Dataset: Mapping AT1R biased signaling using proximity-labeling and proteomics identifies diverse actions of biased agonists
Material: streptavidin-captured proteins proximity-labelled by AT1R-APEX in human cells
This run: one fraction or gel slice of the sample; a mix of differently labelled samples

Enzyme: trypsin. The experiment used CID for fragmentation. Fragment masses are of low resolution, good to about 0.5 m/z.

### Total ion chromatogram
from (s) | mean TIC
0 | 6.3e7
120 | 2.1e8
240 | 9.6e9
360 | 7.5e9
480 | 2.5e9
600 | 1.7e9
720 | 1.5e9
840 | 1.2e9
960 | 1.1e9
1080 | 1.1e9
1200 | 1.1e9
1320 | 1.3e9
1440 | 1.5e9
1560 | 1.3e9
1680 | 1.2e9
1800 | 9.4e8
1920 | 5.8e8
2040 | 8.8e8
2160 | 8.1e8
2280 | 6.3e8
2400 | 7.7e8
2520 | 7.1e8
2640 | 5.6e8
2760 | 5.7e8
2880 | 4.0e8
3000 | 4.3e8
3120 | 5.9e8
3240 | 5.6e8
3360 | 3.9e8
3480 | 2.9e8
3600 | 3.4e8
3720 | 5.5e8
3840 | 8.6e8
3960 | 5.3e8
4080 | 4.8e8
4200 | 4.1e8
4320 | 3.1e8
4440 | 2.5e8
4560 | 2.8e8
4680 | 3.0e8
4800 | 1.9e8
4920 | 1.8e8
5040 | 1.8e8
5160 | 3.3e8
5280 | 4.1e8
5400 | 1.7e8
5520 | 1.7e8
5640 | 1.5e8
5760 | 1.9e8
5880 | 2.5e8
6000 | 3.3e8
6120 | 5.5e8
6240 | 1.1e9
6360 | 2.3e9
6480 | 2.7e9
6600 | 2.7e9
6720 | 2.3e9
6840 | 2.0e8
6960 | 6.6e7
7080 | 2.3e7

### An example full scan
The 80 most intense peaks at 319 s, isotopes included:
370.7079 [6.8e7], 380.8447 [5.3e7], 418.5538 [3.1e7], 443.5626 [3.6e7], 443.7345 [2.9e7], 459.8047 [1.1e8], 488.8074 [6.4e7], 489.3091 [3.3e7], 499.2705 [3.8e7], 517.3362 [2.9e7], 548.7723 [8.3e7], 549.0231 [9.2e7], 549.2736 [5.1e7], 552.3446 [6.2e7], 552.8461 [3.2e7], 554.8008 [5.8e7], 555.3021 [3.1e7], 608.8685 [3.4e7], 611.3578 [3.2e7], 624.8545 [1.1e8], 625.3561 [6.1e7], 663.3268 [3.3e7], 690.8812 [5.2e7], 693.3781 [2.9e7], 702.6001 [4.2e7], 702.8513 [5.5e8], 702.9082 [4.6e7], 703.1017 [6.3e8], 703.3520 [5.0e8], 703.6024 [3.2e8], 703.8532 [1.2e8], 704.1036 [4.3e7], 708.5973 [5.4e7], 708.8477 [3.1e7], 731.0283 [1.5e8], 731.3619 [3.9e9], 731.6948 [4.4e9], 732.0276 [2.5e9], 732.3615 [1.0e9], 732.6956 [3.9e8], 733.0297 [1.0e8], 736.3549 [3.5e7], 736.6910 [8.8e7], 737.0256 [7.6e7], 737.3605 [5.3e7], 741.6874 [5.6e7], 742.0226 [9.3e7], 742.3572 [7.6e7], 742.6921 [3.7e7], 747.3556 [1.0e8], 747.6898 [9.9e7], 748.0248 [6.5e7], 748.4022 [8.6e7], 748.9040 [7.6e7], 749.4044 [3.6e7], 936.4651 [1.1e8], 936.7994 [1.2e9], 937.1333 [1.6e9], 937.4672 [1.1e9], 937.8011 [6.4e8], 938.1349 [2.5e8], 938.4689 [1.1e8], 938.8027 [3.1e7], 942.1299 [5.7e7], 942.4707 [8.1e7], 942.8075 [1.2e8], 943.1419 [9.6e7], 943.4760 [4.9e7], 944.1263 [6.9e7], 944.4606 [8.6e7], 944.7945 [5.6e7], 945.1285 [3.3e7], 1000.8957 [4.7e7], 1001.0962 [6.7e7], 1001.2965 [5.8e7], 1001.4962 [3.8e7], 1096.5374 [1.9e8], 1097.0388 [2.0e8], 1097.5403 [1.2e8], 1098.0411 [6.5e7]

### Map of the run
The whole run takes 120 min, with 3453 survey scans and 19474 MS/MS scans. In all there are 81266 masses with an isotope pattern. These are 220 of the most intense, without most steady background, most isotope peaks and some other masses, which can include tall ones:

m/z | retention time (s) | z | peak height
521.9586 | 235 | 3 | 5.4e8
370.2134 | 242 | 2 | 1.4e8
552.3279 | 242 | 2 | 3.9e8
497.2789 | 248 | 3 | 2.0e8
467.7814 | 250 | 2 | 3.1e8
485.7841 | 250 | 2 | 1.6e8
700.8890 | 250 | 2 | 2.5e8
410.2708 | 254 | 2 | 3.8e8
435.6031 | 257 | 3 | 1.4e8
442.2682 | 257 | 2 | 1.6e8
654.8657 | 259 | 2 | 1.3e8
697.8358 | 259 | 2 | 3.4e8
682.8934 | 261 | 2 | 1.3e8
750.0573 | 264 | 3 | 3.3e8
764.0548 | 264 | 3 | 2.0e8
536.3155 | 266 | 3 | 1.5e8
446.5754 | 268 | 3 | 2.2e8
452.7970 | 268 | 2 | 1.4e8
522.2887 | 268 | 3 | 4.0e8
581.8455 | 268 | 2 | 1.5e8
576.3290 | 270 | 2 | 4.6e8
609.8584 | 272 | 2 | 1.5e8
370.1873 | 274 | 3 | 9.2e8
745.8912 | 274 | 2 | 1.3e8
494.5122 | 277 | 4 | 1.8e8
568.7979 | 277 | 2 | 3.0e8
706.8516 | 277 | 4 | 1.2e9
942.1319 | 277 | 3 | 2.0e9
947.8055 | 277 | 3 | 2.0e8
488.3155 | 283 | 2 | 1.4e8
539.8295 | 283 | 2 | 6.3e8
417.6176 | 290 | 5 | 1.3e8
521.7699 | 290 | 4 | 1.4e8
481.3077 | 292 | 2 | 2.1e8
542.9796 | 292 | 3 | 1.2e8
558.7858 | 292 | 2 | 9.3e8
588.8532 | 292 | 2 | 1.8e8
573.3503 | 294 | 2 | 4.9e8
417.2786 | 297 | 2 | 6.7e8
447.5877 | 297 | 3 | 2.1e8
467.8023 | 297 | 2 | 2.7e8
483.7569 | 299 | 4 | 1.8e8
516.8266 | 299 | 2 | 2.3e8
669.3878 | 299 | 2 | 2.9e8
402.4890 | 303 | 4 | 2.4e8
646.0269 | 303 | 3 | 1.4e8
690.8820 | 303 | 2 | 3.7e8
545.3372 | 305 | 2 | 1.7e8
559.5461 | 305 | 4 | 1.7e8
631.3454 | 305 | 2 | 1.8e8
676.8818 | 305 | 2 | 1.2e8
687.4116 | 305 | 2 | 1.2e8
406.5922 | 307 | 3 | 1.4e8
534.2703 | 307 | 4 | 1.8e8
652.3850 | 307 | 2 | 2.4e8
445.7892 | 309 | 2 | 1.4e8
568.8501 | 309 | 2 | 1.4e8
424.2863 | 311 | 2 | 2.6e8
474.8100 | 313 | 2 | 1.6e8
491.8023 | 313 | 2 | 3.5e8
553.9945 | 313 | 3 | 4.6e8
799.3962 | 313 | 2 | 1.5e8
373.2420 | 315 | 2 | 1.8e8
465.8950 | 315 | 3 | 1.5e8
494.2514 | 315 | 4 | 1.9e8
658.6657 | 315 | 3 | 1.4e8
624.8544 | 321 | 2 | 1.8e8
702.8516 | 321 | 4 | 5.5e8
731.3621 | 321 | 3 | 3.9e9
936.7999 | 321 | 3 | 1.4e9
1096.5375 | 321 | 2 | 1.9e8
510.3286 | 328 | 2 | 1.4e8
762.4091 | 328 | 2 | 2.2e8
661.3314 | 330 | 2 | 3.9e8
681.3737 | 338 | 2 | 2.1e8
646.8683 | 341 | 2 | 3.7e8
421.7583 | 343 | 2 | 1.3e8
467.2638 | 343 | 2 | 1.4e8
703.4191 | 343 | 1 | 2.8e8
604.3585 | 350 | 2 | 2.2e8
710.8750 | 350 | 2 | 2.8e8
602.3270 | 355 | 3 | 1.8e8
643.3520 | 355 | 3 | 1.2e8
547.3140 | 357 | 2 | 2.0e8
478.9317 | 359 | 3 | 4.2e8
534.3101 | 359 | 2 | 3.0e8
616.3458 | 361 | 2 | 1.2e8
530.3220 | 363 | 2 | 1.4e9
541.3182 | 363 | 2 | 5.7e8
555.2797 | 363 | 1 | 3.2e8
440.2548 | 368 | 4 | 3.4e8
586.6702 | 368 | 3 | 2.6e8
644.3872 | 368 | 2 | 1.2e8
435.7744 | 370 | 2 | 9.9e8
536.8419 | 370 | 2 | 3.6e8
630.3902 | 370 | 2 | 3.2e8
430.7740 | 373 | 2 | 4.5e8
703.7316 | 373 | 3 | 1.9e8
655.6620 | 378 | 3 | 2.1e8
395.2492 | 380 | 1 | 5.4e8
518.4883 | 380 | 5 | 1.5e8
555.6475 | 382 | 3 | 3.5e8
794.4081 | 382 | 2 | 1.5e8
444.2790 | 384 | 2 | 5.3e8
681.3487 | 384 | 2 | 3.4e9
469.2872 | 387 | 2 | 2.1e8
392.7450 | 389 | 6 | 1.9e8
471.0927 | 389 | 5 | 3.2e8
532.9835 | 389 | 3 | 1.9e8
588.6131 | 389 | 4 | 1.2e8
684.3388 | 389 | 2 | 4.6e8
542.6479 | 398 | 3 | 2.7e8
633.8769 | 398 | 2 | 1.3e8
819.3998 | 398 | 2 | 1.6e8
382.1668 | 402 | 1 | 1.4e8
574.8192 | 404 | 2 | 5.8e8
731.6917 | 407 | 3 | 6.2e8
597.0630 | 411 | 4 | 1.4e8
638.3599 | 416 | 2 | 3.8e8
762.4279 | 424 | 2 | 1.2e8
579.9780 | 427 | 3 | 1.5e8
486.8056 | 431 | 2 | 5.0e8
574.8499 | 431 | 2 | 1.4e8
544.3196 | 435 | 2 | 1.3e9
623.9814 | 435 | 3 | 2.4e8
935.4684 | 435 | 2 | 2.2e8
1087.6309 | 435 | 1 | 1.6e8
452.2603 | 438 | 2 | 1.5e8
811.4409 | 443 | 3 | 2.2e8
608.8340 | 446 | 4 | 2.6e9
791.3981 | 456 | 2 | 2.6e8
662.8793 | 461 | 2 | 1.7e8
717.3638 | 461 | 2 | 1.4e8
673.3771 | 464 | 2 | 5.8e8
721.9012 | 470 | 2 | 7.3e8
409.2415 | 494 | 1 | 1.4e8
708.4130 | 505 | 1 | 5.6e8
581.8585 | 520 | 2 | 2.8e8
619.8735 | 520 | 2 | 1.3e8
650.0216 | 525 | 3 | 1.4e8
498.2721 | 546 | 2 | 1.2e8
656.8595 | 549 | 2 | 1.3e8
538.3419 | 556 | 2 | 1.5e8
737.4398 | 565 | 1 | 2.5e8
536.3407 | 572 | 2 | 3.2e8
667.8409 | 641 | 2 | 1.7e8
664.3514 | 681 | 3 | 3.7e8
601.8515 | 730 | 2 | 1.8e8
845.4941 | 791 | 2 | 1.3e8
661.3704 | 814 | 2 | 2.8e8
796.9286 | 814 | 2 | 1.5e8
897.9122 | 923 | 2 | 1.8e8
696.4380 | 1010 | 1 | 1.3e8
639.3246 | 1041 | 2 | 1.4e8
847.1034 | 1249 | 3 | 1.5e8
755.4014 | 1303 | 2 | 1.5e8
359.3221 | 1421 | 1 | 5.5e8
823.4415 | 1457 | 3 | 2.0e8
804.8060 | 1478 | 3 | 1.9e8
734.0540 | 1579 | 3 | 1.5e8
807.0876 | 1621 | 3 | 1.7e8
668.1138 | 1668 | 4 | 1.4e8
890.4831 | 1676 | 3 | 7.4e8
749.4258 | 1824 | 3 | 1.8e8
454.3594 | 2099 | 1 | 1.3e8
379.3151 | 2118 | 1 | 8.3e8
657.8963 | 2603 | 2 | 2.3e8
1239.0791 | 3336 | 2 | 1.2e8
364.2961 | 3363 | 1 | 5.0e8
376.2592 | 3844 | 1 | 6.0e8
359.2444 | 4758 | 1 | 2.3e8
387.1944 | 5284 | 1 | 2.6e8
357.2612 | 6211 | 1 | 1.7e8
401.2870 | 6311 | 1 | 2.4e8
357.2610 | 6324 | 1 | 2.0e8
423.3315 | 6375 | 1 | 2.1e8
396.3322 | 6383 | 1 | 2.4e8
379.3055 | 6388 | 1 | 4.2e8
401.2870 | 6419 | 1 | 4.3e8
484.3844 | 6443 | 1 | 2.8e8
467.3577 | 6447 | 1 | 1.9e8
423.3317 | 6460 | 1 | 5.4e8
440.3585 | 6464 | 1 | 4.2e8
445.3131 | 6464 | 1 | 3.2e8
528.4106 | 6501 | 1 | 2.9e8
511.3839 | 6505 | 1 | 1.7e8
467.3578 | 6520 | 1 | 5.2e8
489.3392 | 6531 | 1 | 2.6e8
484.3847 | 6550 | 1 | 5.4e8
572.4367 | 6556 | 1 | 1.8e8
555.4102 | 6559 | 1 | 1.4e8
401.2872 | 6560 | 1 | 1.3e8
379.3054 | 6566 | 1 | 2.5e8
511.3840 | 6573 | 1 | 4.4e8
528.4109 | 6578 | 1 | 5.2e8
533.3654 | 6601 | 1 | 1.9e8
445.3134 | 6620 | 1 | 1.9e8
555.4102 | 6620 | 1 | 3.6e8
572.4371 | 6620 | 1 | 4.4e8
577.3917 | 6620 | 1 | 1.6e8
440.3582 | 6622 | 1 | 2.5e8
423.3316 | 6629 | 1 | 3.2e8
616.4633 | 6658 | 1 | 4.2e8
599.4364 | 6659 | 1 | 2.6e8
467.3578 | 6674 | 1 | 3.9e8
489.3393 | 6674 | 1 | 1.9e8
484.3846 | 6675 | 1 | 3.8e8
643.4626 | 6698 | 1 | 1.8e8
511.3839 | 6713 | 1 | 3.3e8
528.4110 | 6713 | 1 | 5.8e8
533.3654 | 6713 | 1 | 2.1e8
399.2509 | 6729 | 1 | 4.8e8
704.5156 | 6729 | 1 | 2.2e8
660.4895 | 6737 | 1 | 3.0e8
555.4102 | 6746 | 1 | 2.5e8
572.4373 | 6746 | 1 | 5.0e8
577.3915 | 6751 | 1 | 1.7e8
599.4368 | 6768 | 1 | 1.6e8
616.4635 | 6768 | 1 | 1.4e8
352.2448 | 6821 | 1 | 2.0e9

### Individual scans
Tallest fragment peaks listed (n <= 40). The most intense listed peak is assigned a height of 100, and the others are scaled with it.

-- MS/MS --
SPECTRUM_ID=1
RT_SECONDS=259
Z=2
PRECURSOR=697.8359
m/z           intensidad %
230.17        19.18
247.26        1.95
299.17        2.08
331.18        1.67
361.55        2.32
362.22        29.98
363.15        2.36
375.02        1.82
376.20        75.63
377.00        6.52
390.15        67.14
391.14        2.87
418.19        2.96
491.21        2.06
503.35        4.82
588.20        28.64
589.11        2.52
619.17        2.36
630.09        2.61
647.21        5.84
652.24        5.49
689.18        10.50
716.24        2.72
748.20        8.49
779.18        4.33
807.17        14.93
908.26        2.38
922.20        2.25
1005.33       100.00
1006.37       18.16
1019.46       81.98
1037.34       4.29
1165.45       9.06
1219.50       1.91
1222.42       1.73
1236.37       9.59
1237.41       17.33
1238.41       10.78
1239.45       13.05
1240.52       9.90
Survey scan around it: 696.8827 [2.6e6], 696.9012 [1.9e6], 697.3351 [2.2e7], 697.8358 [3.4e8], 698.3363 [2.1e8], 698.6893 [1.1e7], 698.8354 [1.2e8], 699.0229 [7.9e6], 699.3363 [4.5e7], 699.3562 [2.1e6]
Peak annotations:
y1 376.20
y2 491.21
y3 588.20
y4 748.20
y5 908.26
y6 1005.33
y6^2 503.35
b1 390.15
b3 647.21
b4 807.17
b6 1019.46
b3-17 630.09
a1 362.22
a3 619.17
a4 779.18
y1 isotope 377.00
b1 isotope 391.14
y3 isotope 589.11
y6 isotope 1006.37
Call: (tmt)-C(cam)PC(cam)C(cam)PDK(tmt)
Reliability: 99%
Runners-up: n/a

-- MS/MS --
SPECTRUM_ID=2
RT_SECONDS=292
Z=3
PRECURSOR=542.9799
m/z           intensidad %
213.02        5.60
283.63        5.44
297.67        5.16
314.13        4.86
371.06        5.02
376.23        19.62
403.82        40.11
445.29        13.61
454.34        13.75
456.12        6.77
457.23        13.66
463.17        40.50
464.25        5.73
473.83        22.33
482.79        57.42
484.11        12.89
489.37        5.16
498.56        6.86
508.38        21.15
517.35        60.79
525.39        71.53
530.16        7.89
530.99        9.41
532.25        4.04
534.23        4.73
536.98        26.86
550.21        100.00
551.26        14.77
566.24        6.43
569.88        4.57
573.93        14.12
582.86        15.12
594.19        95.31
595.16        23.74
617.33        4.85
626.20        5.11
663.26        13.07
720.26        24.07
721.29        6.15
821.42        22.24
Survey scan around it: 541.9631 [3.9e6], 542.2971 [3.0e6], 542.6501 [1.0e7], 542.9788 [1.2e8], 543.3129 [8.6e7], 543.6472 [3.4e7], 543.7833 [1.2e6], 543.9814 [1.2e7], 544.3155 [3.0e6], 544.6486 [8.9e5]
Peak annotations:
y1 376.23
y2 463.17
y3 550.21
y4 663.26
y5 720.26
y6 821.42
y8^2 517.35
b2 457.23
b3 594.19
b3^2 297.67
b5^2 403.82
b6^2 454.34
b7^2 482.79
b9^2 582.86
y3-18 532.25
y8-18^2 508.38
b7-18^2 473.83
b8-18^2 530.16
b9-18^2 573.93
b10-18^2 617.33
a3 566.24
prec-18^3 536.98
y2 isotope 464.25
y3 isotope 551.26
b3 isotope 595.16
y5 isotope 721.29
Call: (tmt)-QVHPDTGISSK(tmt)
Reliability: 99%
Runners-up: n/a

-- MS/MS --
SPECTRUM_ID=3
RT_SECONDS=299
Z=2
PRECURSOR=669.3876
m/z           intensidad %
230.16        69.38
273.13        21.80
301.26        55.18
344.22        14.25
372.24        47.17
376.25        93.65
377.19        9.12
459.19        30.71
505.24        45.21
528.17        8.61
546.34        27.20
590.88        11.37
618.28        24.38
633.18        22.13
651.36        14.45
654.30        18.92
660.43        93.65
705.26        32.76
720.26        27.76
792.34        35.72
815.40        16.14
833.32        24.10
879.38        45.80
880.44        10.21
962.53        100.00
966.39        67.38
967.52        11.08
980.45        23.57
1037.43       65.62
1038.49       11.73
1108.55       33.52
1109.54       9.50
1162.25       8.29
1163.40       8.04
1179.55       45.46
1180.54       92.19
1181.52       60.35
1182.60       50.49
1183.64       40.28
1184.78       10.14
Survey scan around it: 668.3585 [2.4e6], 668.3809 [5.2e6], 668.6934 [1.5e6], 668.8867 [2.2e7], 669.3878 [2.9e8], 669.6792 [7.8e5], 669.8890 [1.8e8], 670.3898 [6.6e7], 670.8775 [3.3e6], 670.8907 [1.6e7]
Peak annotations:
y1 376.25
y2 505.24
y3 618.28
y4 705.26
y5 792.34
y6 879.38
y7 966.39
y8 1037.43
b2 372.24
b3 459.19
b4 546.34
b5 633.18
b6 720.26
b7 833.32
b8 962.53
b4-18 528.17
b7-18 815.40
a1 273.13
a2 or y4-18^2 344.22
prec-18^2 660.43
y1 isotope 377.19
y6 isotope 880.44
y7 isotope 967.52
y8 isotope 1038.49
Call: (tmt)-AASSSSLEK(tmt)
Reliability: 99%
Runners-up: n/a

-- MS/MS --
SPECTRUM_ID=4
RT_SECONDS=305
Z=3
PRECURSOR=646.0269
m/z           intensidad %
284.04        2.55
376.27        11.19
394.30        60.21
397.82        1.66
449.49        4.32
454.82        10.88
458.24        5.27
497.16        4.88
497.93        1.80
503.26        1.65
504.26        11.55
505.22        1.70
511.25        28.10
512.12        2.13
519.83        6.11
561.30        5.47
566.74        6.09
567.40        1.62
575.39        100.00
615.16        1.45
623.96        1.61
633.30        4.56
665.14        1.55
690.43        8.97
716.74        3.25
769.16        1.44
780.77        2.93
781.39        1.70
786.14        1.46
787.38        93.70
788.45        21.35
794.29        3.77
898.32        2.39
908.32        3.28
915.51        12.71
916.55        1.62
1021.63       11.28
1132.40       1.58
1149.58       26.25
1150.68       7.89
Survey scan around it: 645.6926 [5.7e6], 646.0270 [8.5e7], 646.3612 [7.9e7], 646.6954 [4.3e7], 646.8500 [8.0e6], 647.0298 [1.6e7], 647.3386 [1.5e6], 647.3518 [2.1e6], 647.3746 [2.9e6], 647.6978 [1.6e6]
Peak annotations:
y1 376.27
y2 504.26
y3 633.30
y4 690.43
y5 787.38
y5^2 394.30
y6 915.51
y6^2 458.24
b5 794.29
b6 908.32
b6^2 454.82
b7 1021.63
b7^2 511.25
b8 1149.58
b8^2 575.39
b11^2 716.74
b12^2 780.77
y2 isotope 505.22
y5 isotope 788.45
y6 isotope 916.55
b8 isotope 1150.68
Call: (tmt)-IHNAENIQPGEQK(tmt)
Reliability: 99%
Runners-up: n/a

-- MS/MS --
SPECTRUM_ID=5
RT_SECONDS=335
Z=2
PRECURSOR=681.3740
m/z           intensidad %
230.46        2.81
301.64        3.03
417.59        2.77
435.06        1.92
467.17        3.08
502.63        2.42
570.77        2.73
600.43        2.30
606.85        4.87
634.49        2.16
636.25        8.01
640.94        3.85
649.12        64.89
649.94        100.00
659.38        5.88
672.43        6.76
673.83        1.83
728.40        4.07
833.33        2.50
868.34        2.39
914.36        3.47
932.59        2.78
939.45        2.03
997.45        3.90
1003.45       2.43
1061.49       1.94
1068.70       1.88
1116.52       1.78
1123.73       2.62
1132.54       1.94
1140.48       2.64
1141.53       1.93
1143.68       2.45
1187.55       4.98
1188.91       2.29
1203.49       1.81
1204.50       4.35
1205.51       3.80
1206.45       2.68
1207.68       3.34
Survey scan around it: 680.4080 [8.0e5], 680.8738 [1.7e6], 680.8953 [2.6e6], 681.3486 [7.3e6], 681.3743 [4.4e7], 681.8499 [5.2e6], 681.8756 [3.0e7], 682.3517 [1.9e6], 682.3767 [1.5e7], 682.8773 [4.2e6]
Peak annotations:
y6 600.43
y7 728.40
b6 833.33
b7 932.59
b8 1003.45
b9 1116.52
b10 1187.55
prec-18^2 672.43
Call: (tmt)-AM(ox)GEQAVALAR
Reliability: 90%
Runners-up: n/a

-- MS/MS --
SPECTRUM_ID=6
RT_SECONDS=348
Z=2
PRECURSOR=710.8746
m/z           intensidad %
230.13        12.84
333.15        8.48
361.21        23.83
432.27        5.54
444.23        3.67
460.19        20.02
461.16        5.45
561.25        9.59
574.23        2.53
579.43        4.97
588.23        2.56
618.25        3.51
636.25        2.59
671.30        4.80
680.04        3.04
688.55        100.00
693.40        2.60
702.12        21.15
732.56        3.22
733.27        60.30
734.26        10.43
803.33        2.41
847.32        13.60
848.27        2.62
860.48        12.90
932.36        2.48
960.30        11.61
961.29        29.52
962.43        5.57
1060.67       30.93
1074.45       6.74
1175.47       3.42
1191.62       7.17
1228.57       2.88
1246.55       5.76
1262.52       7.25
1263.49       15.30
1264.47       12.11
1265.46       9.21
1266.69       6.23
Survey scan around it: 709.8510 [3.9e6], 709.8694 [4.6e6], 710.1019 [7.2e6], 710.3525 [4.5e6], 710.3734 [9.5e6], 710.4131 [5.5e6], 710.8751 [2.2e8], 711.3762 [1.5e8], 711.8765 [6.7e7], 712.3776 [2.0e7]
Peak annotations:
y4 461.16
y5 574.23
y7 803.33
y8 860.48
y9 961.29
y10 1060.67
b1 361.21
b2 460.19
b3 561.25
b4 618.25
b5 733.27
b6 847.32
b7 960.30
b8 1074.45
b9 1175.47
b10 1246.55
y4-17 444.23
y6-17 671.30
b10-18 1228.57
a1 333.15
a2 432.27
a7 932.36
prec-18^2 702.12
b5 isotope 734.26
b6 isotope 848.27
y9 isotope 962.43
Call: (tmt)-MVTGDNINTAR
Reliability: 99%
Runners-up: n/a

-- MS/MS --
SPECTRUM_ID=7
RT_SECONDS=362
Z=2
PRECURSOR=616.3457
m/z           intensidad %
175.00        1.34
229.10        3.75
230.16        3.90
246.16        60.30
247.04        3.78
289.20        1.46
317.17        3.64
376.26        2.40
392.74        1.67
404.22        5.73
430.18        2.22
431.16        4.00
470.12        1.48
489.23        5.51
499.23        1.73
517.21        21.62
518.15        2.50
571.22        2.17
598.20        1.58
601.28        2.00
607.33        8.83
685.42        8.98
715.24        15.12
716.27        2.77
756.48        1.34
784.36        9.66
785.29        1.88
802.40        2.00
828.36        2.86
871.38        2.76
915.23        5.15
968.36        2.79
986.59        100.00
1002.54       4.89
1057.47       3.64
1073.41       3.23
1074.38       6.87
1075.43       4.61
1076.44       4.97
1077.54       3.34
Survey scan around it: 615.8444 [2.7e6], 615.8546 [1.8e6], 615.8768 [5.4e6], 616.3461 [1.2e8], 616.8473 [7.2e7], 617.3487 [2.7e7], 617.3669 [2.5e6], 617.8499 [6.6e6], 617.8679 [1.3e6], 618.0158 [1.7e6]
Peak annotations:
y1 175.00
y2 246.16
y7 715.24
y8 828.36
y9 915.23
b1 317.17
b2 404.22
b3 517.21
b5 685.42
b6 784.36
b7 871.38
b8 986.59
b9 1057.47
y2-17 229.10
y4-18 430.18
y4-17 431.16
b3-18 499.23
b8-18 968.36
a1 289.20
a2 376.26
a3 489.23
prec-18^2 607.33
b3 isotope 518.15
y7 isotope 716.27
b6 isotope 785.29
Call: (tmt)-SSLPAVSDAR
Reliability: 99%
Runners-up: n/a

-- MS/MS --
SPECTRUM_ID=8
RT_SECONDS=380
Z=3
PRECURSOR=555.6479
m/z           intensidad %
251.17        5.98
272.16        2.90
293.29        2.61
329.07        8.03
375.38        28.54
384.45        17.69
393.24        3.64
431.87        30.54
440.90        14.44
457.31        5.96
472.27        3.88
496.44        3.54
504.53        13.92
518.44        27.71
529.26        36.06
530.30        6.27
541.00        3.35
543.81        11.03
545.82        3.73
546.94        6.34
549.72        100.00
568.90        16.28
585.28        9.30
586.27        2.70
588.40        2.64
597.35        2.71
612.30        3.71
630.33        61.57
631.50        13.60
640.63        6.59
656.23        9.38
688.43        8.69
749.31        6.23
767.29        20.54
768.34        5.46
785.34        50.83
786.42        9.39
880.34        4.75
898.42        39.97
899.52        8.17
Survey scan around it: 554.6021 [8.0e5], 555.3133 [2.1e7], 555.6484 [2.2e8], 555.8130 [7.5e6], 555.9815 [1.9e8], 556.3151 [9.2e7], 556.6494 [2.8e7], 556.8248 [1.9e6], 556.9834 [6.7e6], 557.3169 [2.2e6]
Peak annotations:
y2 272.16
y4 472.27
y5 529.26
y6 630.33
y7 767.29
y7^2 384.45
y10^2 541.00
b1 329.07
b2 457.31
b3 585.28
b4 656.23
b5 785.34
b6 898.42
b7^2 518.44
b8^2 568.90
b9^2 597.35
y6-18 612.30
y7-18 749.31
y8-18^2 431.87
b9-18^2 588.40
b11-18^2 688.43
y8^2 or b6-18^2 440.90
prec-18^3 549.72
y5 isotope 530.30
b3 isotope 586.27
y6 isotope 631.50
b5 isotope 786.42
b6 isotope 899.52
Call: (tmt)-VQQAELHTGSLPR
Reliability: 99%
Runners-up: n/a

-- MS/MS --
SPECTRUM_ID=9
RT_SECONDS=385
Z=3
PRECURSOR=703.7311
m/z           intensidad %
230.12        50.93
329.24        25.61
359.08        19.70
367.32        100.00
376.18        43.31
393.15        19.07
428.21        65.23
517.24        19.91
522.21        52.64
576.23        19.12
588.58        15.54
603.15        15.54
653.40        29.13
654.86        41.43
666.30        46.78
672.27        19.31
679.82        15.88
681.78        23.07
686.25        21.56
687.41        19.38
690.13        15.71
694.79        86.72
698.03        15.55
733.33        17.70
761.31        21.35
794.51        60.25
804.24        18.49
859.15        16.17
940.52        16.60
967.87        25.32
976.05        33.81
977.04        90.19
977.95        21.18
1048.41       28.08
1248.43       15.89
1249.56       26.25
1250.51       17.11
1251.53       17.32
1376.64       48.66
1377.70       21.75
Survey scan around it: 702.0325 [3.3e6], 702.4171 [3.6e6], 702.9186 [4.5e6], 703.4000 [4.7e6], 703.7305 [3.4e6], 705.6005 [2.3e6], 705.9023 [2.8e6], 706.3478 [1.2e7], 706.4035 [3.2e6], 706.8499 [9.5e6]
Peak annotations:
y1 376.18
y2^2 367.32
y5^2 517.24
y7 1249.56
y11^2 794.51
y12^2 859.15
b1 393.15
b2 522.21
b5 761.31
b9^2 603.15
b11 1376.64
y1-17 359.08
b4-18 672.27
b11-18^2 679.82
a5 or y2 733.33
prec-18^3 698.03
y7 isotope 1250.51
b11 isotope 1377.70
Call: (tmt)-YEPAAVSEQGDK(tmt)K(tmt)
Reliability: 99%
Runners-up: n/a

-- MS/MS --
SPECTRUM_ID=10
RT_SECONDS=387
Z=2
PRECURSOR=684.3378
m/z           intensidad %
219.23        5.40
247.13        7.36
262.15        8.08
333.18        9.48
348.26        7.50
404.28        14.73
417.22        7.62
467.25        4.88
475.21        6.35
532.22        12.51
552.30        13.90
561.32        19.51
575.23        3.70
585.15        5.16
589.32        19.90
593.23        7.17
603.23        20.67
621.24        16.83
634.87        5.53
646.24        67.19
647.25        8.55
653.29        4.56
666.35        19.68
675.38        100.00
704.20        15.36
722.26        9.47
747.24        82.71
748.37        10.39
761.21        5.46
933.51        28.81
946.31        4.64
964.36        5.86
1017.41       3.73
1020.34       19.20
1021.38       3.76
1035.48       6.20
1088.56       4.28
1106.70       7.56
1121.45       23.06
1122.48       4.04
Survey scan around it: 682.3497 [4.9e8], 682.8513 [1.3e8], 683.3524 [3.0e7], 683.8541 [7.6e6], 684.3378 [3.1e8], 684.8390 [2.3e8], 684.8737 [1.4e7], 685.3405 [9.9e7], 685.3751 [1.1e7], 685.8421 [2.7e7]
Peak annotations:
y2 262.15
y3 333.18
y4 404.28
y5 475.21
y6 532.22
y7 589.32
y8 646.24
y9 747.24
y10 933.51
y10^2 467.25
y11 1020.34
y12 1121.45
y12^2 561.32
y13^2 634.87
b2 247.13
b3 348.26
b5 621.24
b6 722.26
b10 964.36
b11 1035.48
b12 1106.70
y12-18^2 552.30
b4-18 417.22
b5-18 603.23
b6-18 704.20
b7-18 761.21
b10-18 946.31
b11-18 1017.41
b12-18 1088.56
a2 219.23
a5 593.23
prec-18^2 675.38
y8 isotope 647.25
y9 isotope 748.37
y11 isotope 1021.38
y12 isotope 1122.48
Call: VFTSWTGGGAAASR
Reliability: 99%
Runners-up: n/a

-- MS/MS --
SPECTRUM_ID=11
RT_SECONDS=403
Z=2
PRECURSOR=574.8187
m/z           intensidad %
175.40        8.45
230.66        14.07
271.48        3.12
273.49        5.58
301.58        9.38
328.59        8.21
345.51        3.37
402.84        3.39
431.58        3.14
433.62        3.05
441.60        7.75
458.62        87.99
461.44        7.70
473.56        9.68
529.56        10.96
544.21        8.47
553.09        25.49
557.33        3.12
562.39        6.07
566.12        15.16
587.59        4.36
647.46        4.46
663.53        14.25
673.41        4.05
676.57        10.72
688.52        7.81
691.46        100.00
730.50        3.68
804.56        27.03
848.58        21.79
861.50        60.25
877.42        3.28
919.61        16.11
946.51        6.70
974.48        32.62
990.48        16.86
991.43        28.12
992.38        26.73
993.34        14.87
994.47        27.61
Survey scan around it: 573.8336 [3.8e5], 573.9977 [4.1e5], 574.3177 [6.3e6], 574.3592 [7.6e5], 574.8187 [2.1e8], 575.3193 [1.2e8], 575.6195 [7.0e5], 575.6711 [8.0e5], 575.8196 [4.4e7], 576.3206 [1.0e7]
Peak annotations:
y1 175.40
y3 345.51
y4 458.62
y5 587.59
y6 688.52
y7 848.58
b1 301.58
b2 461.44
b3 562.39
b4 691.46
b5 804.56
b6 861.50
b7 974.48
y2-17 271.48
y4-17 441.60
b3-18 544.21
b4-18 673.41
a1 273.49
a4 663.53
prec-18^2 566.12
Call: (tmt)-AC(cam)TELGIR
Reliability: 99%
Runners-up: n/a

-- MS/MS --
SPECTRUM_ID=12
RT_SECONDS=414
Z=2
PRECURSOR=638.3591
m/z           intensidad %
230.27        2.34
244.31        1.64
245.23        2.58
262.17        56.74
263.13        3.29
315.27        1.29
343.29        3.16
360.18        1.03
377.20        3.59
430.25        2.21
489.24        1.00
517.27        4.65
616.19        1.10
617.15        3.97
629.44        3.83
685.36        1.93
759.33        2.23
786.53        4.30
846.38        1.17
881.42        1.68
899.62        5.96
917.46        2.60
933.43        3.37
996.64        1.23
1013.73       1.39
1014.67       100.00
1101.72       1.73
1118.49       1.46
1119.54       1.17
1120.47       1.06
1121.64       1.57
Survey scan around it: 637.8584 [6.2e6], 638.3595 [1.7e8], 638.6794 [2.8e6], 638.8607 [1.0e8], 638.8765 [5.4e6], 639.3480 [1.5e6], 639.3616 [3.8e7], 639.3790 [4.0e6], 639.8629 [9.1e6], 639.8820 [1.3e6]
Peak annotations:
y2 262.17
y3 377.20
y7 759.33
y9 933.43
b1 343.29
b2 430.25
b3 517.27
b6 786.53
b7 899.62
b8 1014.67
y2-17 245.23
prec-18^2 629.44
Call: (tmt)-LSSPATLN(deam)SR
Reliability: 99%
Runners-up: n/a

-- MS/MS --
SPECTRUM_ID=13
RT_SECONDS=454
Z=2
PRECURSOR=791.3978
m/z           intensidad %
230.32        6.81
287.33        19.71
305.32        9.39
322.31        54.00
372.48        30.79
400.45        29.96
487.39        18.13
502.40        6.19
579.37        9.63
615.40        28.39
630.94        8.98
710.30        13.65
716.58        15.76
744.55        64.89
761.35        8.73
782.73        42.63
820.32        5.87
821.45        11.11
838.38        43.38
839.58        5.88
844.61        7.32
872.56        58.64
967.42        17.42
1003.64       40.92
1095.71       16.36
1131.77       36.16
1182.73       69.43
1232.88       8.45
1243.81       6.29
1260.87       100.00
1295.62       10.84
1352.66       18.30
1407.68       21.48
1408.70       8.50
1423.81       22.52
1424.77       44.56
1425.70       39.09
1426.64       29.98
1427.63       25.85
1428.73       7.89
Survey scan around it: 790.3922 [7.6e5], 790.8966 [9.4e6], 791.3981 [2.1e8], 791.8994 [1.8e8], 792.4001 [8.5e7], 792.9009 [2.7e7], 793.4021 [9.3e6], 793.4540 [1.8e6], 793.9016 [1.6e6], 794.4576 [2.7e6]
Peak annotations:
y2 322.31
y4 579.37
y5 710.30
y6 838.38
y7 967.42
y8 1095.71
y9 1182.73
y10 1295.62
b1 287.33
b2 400.45
b3 487.39
b4 615.40
b5 744.55
b6 872.56
b7 1003.64
b8 1131.77
b9 1260.87
b10 1407.68
y2-17 305.32
y6-18 820.32
y6-17 821.45
b9-17 1243.81
a2 372.48
a5 716.58
a6 844.61
prec-18^2 782.73
b10 isotope 1408.70
Call: (tmt)-GISQEQMQEFR
Reliability: 99%
Runners-up: n/a

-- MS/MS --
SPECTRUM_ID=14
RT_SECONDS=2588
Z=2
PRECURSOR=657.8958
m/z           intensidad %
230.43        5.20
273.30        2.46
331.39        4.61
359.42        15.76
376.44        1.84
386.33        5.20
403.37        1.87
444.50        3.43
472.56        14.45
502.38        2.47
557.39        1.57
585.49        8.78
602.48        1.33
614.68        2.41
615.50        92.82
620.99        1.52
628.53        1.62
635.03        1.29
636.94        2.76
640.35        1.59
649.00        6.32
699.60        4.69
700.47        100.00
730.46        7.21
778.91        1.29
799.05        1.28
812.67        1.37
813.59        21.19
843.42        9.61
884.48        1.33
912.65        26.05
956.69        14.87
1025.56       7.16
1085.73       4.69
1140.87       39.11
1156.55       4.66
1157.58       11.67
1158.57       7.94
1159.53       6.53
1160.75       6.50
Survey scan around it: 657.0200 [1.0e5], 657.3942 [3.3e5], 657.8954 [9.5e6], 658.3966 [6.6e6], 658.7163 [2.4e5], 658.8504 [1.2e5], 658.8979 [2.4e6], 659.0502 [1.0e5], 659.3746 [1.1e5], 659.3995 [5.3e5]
Peak annotations:
y3 403.37
y4 502.38
y5 615.50
y6 730.46
y7 843.42
y8 956.69
b1 359.42
b2 472.56
b3 585.49
b4 700.47
b5 813.59
b6 912.65
b8 1140.87
y2-17 273.30
y3-17 386.33
a1 331.39
a2 444.50
prec-18^2 649.00
Call: (tmt)-EIIDLVLDR
Reliability: 99%
Runners-up: n/a

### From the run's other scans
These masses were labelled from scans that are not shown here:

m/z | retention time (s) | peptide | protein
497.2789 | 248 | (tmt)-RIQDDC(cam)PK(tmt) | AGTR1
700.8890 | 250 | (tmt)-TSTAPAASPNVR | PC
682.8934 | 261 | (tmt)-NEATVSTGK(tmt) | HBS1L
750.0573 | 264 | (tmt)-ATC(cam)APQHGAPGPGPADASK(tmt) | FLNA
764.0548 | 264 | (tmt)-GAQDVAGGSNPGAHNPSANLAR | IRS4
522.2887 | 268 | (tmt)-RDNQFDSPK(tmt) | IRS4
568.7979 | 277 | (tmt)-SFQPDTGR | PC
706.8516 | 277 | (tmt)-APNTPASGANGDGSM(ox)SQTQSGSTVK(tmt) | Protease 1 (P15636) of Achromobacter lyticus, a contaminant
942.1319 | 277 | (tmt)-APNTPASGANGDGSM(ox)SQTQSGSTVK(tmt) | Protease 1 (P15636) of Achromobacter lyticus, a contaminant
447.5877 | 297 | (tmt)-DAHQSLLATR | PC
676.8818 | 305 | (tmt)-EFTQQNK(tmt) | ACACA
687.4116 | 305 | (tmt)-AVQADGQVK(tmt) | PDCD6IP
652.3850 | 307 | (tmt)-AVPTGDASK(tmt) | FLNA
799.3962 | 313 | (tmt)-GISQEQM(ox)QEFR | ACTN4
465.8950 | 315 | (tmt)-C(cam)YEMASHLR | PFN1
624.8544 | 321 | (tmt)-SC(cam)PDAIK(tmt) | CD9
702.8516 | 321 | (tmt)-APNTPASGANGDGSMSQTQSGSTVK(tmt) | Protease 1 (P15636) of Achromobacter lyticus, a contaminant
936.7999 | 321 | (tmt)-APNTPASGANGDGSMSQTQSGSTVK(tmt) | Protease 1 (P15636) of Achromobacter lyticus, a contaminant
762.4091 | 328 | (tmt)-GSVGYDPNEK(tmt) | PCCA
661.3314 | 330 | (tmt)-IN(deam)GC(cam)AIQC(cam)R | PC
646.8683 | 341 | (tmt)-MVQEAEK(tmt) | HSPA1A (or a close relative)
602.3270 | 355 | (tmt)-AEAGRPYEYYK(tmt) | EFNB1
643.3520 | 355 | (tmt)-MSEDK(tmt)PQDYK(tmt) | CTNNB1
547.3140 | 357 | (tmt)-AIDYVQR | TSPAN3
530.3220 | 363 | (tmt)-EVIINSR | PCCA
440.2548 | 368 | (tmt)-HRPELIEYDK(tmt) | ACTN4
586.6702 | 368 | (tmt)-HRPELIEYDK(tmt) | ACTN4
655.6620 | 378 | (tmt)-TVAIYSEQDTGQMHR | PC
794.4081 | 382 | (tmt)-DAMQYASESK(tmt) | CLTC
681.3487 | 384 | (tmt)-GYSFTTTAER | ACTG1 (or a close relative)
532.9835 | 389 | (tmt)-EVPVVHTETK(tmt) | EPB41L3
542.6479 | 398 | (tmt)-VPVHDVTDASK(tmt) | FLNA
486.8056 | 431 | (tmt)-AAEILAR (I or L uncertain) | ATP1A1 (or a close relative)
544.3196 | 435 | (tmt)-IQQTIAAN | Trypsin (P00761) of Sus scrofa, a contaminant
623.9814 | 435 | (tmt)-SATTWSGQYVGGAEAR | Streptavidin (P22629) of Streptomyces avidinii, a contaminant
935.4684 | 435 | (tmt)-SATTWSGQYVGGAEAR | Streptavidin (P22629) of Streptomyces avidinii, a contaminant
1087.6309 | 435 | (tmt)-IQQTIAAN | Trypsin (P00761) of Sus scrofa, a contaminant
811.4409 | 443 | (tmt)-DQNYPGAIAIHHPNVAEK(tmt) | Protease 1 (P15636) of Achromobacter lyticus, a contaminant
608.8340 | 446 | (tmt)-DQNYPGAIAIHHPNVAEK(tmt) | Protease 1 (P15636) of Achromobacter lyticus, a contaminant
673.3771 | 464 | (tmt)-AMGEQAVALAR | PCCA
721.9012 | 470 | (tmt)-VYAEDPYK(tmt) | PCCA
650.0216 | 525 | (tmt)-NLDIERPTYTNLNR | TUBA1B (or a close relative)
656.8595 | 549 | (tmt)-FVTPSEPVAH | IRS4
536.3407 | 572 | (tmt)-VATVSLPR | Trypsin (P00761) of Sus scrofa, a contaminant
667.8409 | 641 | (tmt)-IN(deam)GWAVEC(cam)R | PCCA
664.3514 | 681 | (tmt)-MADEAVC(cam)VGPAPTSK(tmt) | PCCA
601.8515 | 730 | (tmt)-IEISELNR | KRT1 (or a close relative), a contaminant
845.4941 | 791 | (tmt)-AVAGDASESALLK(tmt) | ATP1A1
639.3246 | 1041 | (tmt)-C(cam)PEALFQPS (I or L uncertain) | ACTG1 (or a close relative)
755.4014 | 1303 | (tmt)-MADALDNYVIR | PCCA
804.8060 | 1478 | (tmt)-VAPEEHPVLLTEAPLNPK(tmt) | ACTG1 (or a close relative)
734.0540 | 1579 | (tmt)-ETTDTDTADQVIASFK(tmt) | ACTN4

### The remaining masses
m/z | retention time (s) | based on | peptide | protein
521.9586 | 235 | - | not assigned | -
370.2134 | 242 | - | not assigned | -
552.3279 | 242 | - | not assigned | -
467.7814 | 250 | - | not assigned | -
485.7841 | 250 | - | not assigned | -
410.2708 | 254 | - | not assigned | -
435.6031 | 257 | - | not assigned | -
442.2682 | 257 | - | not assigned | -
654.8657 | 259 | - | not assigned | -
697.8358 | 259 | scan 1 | (tmt)-C(cam)PC(cam)C(cam)PDK(tmt) | LSR
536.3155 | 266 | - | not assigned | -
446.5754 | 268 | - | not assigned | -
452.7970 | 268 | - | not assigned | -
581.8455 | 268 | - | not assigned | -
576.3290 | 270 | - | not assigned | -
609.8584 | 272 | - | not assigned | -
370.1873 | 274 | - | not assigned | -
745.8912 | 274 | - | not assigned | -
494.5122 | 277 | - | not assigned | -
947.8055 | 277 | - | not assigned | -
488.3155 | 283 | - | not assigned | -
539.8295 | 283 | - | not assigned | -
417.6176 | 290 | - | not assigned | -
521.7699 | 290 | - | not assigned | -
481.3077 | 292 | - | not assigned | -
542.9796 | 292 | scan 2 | (tmt)-QVHPDTGISSK(tmt) | H2BC5 (or a close relative)
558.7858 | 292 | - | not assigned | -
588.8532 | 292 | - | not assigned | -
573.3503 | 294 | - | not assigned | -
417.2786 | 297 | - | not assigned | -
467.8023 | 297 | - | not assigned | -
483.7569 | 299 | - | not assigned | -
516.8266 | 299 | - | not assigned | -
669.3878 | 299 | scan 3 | (tmt)-AASSSSLEK(tmt) | ACTG1 (or a close relative)
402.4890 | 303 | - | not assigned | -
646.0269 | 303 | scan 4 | (tmt)-IHNAENIQPGEQK(tmt) | EIF4G1
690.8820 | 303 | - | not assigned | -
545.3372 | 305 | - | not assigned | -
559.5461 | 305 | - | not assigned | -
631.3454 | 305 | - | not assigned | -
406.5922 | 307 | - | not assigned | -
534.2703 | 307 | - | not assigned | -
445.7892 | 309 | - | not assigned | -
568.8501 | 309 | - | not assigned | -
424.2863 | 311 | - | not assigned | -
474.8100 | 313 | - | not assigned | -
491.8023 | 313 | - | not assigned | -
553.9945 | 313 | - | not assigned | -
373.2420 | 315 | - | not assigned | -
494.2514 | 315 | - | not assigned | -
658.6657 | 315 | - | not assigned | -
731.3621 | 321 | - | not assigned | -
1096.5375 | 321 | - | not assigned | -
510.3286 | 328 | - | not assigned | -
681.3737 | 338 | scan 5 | (tmt)-AM(ox)GEQAVALAR | PCCA
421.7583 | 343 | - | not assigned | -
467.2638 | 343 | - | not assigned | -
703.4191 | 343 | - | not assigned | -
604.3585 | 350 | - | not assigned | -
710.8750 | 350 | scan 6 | (tmt)-MVTGDNINTAR | ATP2B1 (or a close relative)
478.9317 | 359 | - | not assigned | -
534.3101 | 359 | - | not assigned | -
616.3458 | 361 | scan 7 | (tmt)-SSLPAVSDAR | WASF2
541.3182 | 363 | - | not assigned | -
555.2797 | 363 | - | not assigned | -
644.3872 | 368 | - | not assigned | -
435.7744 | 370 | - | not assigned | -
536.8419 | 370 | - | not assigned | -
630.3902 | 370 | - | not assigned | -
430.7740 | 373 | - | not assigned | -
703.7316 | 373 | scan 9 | (tmt)-YEPAAVSEQGDK(tmt)K(tmt) | ATP1A1
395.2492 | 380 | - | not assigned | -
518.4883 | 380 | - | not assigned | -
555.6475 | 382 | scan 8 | (tmt)-VQQAELHTGSLPR | ACACA
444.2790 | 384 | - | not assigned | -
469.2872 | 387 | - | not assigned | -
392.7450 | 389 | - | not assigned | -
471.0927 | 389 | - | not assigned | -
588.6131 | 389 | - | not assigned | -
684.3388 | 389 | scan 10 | VFTSWTGGGAAASR | Protease 1 (P15636) of Achromobacter lyticus, a contaminant
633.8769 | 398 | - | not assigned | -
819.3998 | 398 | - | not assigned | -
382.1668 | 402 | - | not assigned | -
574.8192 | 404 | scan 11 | (tmt)-AC(cam)TELGIR | PC
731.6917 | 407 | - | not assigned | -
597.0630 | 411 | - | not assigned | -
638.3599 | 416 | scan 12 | (tmt)-LSSPATLN(deam)SR | Trypsin (P00761) of Sus scrofa, a contaminant
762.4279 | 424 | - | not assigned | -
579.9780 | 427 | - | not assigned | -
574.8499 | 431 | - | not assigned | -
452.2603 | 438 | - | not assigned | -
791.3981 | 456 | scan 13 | (tmt)-GISQEQMQEFR | ACTN4
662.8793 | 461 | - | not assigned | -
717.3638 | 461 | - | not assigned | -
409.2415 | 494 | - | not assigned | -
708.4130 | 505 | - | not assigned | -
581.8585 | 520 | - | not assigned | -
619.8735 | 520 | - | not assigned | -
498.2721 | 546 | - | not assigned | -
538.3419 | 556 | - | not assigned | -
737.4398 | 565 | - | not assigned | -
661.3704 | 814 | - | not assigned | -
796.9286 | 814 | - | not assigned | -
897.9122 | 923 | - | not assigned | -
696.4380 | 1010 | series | likely a PEG-type polymer or detergent, one of a series 44.026 Da apart in neutral mass | -
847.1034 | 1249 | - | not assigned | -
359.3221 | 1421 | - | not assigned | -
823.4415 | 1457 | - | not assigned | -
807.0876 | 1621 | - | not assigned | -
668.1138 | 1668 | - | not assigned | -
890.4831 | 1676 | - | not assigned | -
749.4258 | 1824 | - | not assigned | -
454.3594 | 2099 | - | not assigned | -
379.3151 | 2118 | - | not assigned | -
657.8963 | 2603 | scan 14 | (tmt)-EIIDLVLDR | TUBA1B (or a close relative)
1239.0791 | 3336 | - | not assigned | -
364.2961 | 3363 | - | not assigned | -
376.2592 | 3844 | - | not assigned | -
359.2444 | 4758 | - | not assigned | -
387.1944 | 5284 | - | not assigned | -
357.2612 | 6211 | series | likely a PEG-type polymer or detergent, one of a series 44.026 Da apart in neutral mass | -
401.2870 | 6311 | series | likely a PEG-type polymer or detergent, one of a series 44.026 Da apart in neutral mass | -
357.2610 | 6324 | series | likely a PEG-type polymer or detergent, one of a series 44.026 Da apart in neutral mass | -
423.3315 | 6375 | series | likely a PEG-type polymer or detergent, one of a series 44.026 Da apart in neutral mass | -
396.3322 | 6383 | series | likely a PEG-type polymer or detergent, one of a series 44.026 Da apart in neutral mass | -
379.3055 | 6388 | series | likely a PEG-type polymer or detergent, one of a series 44.026 Da apart in neutral mass | -
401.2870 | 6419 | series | likely a PEG-type polymer or detergent, one of a series 44.026 Da apart in neutral mass | -
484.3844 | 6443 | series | likely a PEG-type polymer or detergent, one of a series 44.026 Da apart in neutral mass | -
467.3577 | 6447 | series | likely a PEG-type polymer or detergent, one of a series 44.026 Da apart in neutral mass | -
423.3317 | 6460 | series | likely a PEG-type polymer or detergent, one of a series 44.026 Da apart in neutral mass | -
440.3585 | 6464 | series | likely a PEG-type polymer or detergent, one of a series 44.026 Da apart in neutral mass | -
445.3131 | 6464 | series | likely a PEG-type polymer or detergent, one of a series 44.026 Da apart in neutral mass | -
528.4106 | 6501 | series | likely a PEG-type polymer or detergent, one of a series 44.026 Da apart in neutral mass | -
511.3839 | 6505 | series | likely a PEG-type polymer or detergent, one of a series 44.026 Da apart in neutral mass | -
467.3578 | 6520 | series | likely a PEG-type polymer or detergent, one of a series 44.026 Da apart in neutral mass | -
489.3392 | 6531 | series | likely a PEG-type polymer or detergent, one of a series 44.026 Da apart in neutral mass | -
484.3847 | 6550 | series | likely a PEG-type polymer or detergent, one of a series 44.026 Da apart in neutral mass | -
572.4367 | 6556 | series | likely a PEG-type polymer or detergent, one of a series 44.026 Da apart in neutral mass | -
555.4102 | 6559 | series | likely a PEG-type polymer or detergent, one of a series 44.026 Da apart in neutral mass | -
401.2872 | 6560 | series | likely a PEG-type polymer or detergent, one of a series 44.026 Da apart in neutral mass | -
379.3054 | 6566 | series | likely a PEG-type polymer or detergent, one of a series 44.026 Da apart in neutral mass | -
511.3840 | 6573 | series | likely a PEG-type polymer or detergent, one of a series 44.026 Da apart in neutral mass | -
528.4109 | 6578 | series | likely a PEG-type polymer or detergent, one of a series 44.026 Da apart in neutral mass | -
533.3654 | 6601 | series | likely a PEG-type polymer or detergent, one of a series 44.026 Da apart in neutral mass | -
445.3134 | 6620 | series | likely a PEG-type polymer or detergent, one of a series 44.026 Da apart in neutral mass | -
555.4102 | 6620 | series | likely a PEG-type polymer or detergent, one of a series 44.026 Da apart in neutral mass | -
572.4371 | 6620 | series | likely a PEG-type polymer or detergent, one of a series 44.026 Da apart in neutral mass | -
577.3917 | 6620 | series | likely a PEG-type polymer or detergent, one of a series 44.026 Da apart in neutral mass | -
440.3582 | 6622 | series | likely a PEG-type polymer or detergent, one of a series 44.026 Da apart in neutral mass | -
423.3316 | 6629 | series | likely a PEG-type polymer or detergent, one of a series 44.026 Da apart in neutral mass | -
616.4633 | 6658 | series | likely a PEG-type polymer or detergent, one of a series 44.026 Da apart in neutral mass | -
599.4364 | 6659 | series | likely a PEG-type polymer or detergent, one of a series 44.026 Da apart in neutral mass | -
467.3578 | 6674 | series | likely a PEG-type polymer or detergent, one of a series 44.026 Da apart in neutral mass | -
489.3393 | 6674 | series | likely a PEG-type polymer or detergent, one of a series 44.026 Da apart in neutral mass | -
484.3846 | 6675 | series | likely a PEG-type polymer or detergent, one of a series 44.026 Da apart in neutral mass | -
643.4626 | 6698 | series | likely a PEG-type polymer or detergent, one of a series 44.026 Da apart in neutral mass | -
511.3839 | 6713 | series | likely a PEG-type polymer or detergent, one of a series 44.026 Da apart in neutral mass | -
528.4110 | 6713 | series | likely a PEG-type polymer or detergent, one of a series 44.026 Da apart in neutral mass | -
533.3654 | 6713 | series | likely a PEG-type polymer or detergent, one of a series 44.026 Da apart in neutral mass | -
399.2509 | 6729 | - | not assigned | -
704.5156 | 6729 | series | likely a PEG-type polymer or detergent, one of a series 44.026 Da apart in neutral mass | -
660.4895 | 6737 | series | likely a PEG-type polymer or detergent, one of a series 44.026 Da apart in neutral mass | -
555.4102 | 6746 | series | likely a PEG-type polymer or detergent, one of a series 44.026 Da apart in neutral mass | -
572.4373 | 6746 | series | likely a PEG-type polymer or detergent, one of a series 44.026 Da apart in neutral mass | -
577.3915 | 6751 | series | likely a PEG-type polymer or detergent, one of a series 44.026 Da apart in neutral mass | -
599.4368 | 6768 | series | likely a PEG-type polymer or detergent, one of a series 44.026 Da apart in neutral mass | -
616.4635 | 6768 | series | likely a PEG-type polymer or detergent, one of a series 44.026 Da apart in neutral mass | -
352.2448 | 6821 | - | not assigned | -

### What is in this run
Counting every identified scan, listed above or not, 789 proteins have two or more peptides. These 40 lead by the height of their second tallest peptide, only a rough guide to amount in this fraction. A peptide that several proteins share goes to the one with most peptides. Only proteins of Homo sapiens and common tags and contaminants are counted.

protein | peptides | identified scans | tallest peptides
Propionyl-CoA carboxylase alpha chain, mitochondrial (PCCA, P05165) | 43 | 59 | 1.4e9 7.3e8 5.8e8
Protease 1 (P15636, Achromobacter lyticus), a common contaminant | 24 | 41 | 2.0e9 4.6e8 2.2e8
Pyruvate carboxylase, mitochondrial (PC, P11498) | 46 | 57 | 5.8e8 3.9e8 3.0e8
Trypsin (P00761, Sus scrofa), a common contaminant | 12 | 52 | 1.3e9 3.8e8 3.2e8
Heat shock 70 kDa protein 1A (HSPA1A, P0DMV8) | 19 | 19 | 5.5e8 3.7e8 1.5e8
Actin, cytoplasmic 2 (ACTG1, P63261) | 41 | 60 | 3.4e9 2.9e8 1.9e8
Filamin-A (FLNA, P21333) | 47 | 63 | 3.3e8 2.7e8 2.4e8
Alpha-actinin-4 (ACTN4, O43707) | 46 | 101 | 2.6e8 2.6e8 1.5e8
Insulin receptor substrate 4 (IRS4, O14654) | 20 | 28 | 4.0e8 2.0e8 1.3e8
Sodium/potassium-transporting ATPase subunit alpha-1 (ATP1A1, P05023) | 25 | 120 | 5.0e8 1.9e8 1.3e8
Streptavidin (P22629, Streptomyces avidinii), a common contaminant | 13 | 65 | 2.4e8 1.9e8 6.5e7
Tubulin alpha-1B chain (TUBA1B, P68363) (or a close relative) | 14 | 20 | 2.3e8 1.4e8 1.0e8
Acetyl-CoA carboxylase 1 (ACACA, Q13085) | 53 | 60 | 3.5e8 1.2e8 1.0e8
Clathrin heavy chain 1 (CLTC, Q00610) | 38 | 45 | 1.5e8 1.2e8 1.2e8
Catenin delta-1 (CTNND1, O60716) | 20 | 25 | 1.1e8 1.1e8 4.4e7
CD9 antigen (CD9, P21926) | 2 | 2 | 1.8e8 1.0e8
B-cell receptor-associated protein 31 (BCAP31, P51572) | 5 | 6 | 1.2e8 9.4e7 5.1e7
Keratin, type II cytoskeletal 1 (KRT1, P04264), a common contaminant | 19 | 22 | 1.8e8 8.8e7 4.5e7
Ezrin (EZR, P15311) | 13 | 20 | 1.2e8 7.9e7 3.5e7
Plasma membrane calcium-transporting ATPase 1 (ATP2B1, P20020) | 12 | 18 | 2.8e8 7.7e7 4.9e7
Fatty acid synthase (FASN, P49327) | 16 | 16 | 8.6e7 7.5e7 4.4e7
Band 4.1-like protein 3 (EPB41L3, Q9Y2J2) | 15 | 18 | 1.9e8 7.2e7 4.5e7
Lipolysis-stimulated lipoprotein receptor (LSR, Q86X29) | 11 | 12 | 3.4e8 7.0e7 2.8e7
Stromal membrane-associated protein 2 (SMAP2, Q8WU79) | 2 | 2 | 1.1e8 6.1e7
Programmed cell death 6-interacting protein (PDCD6IP, Q8WUM4) | 15 | 15 | 1.2e8 5.9e7 4.6e7
Afadin (AFDN, P55196) | 22 | 22 | 1.1e8 5.7e7 4.5e7
L-lactate dehydrogenase A chain (LDHA, P00338) | 5 | 5 | 8.1e7 5.6e7 8.4e6
Protein kinase C and casein kinase substrate in neurons protein 2 (PACSIN2, Q9UNF0) | 9 | 9 | 6.4e7 5.5e7 1.4e7
Alpha-actinin-1 (ACTN1, P12814) | 14 | 15 | 1.2e8 5.4e7 2.8e7
14-3-3 protein epsilon (YWHAE, P62258) | 11 | 15 | 9.0e7 5.3e7 4.6e7
Neurogenic locus notch homolog protein 2 (NOTCH2, Q04721) | 8 | 8 | 5.4e7 5.3e7 2.6e7
Type-1 angiotensin II receptor (AGTR1, P30556) | 4 | 4 | 2.0e8 5.2e7 2.1e6
Neutral amino acid transporter B(0) (SLC1A5, Q15758) | 13 | 17 | 1.1e8 5.1e7 1.9e7
Annexin A2 (ANXA2, P07355) | 7 | 7 | 5.3e7 5.1e7 5.0e7
Ras GTPase-activating-like protein IQGAP1 (IQGAP1, P46940) | 25 | 28 | 6.2e7 4.9e7 4.5e7
Keratin, type I cytoskeletal 9 (KRT9, P35527), a common contaminant | 15 | 17 | 9.2e7 4.8e7 1.8e7
Annexin A11 (ANXA11, P50995) | 7 | 9 | 5.2e7 4.8e7 1.4e7
Guanine nucleotide-binding protein G(i) subunit alpha-3 (GNAI3, P08754) | 6 | 6 | 5.7e7 4.7e7 9.7e6
Plakophilin-2 (PKP2, Q99959) | 11 | 11 | 4.7e7 4.4e7 1.8e7
Desmoglein-2 (DSG2, Q14126) | 15 | 16 | 4.3e7 4.3e7 2.3e7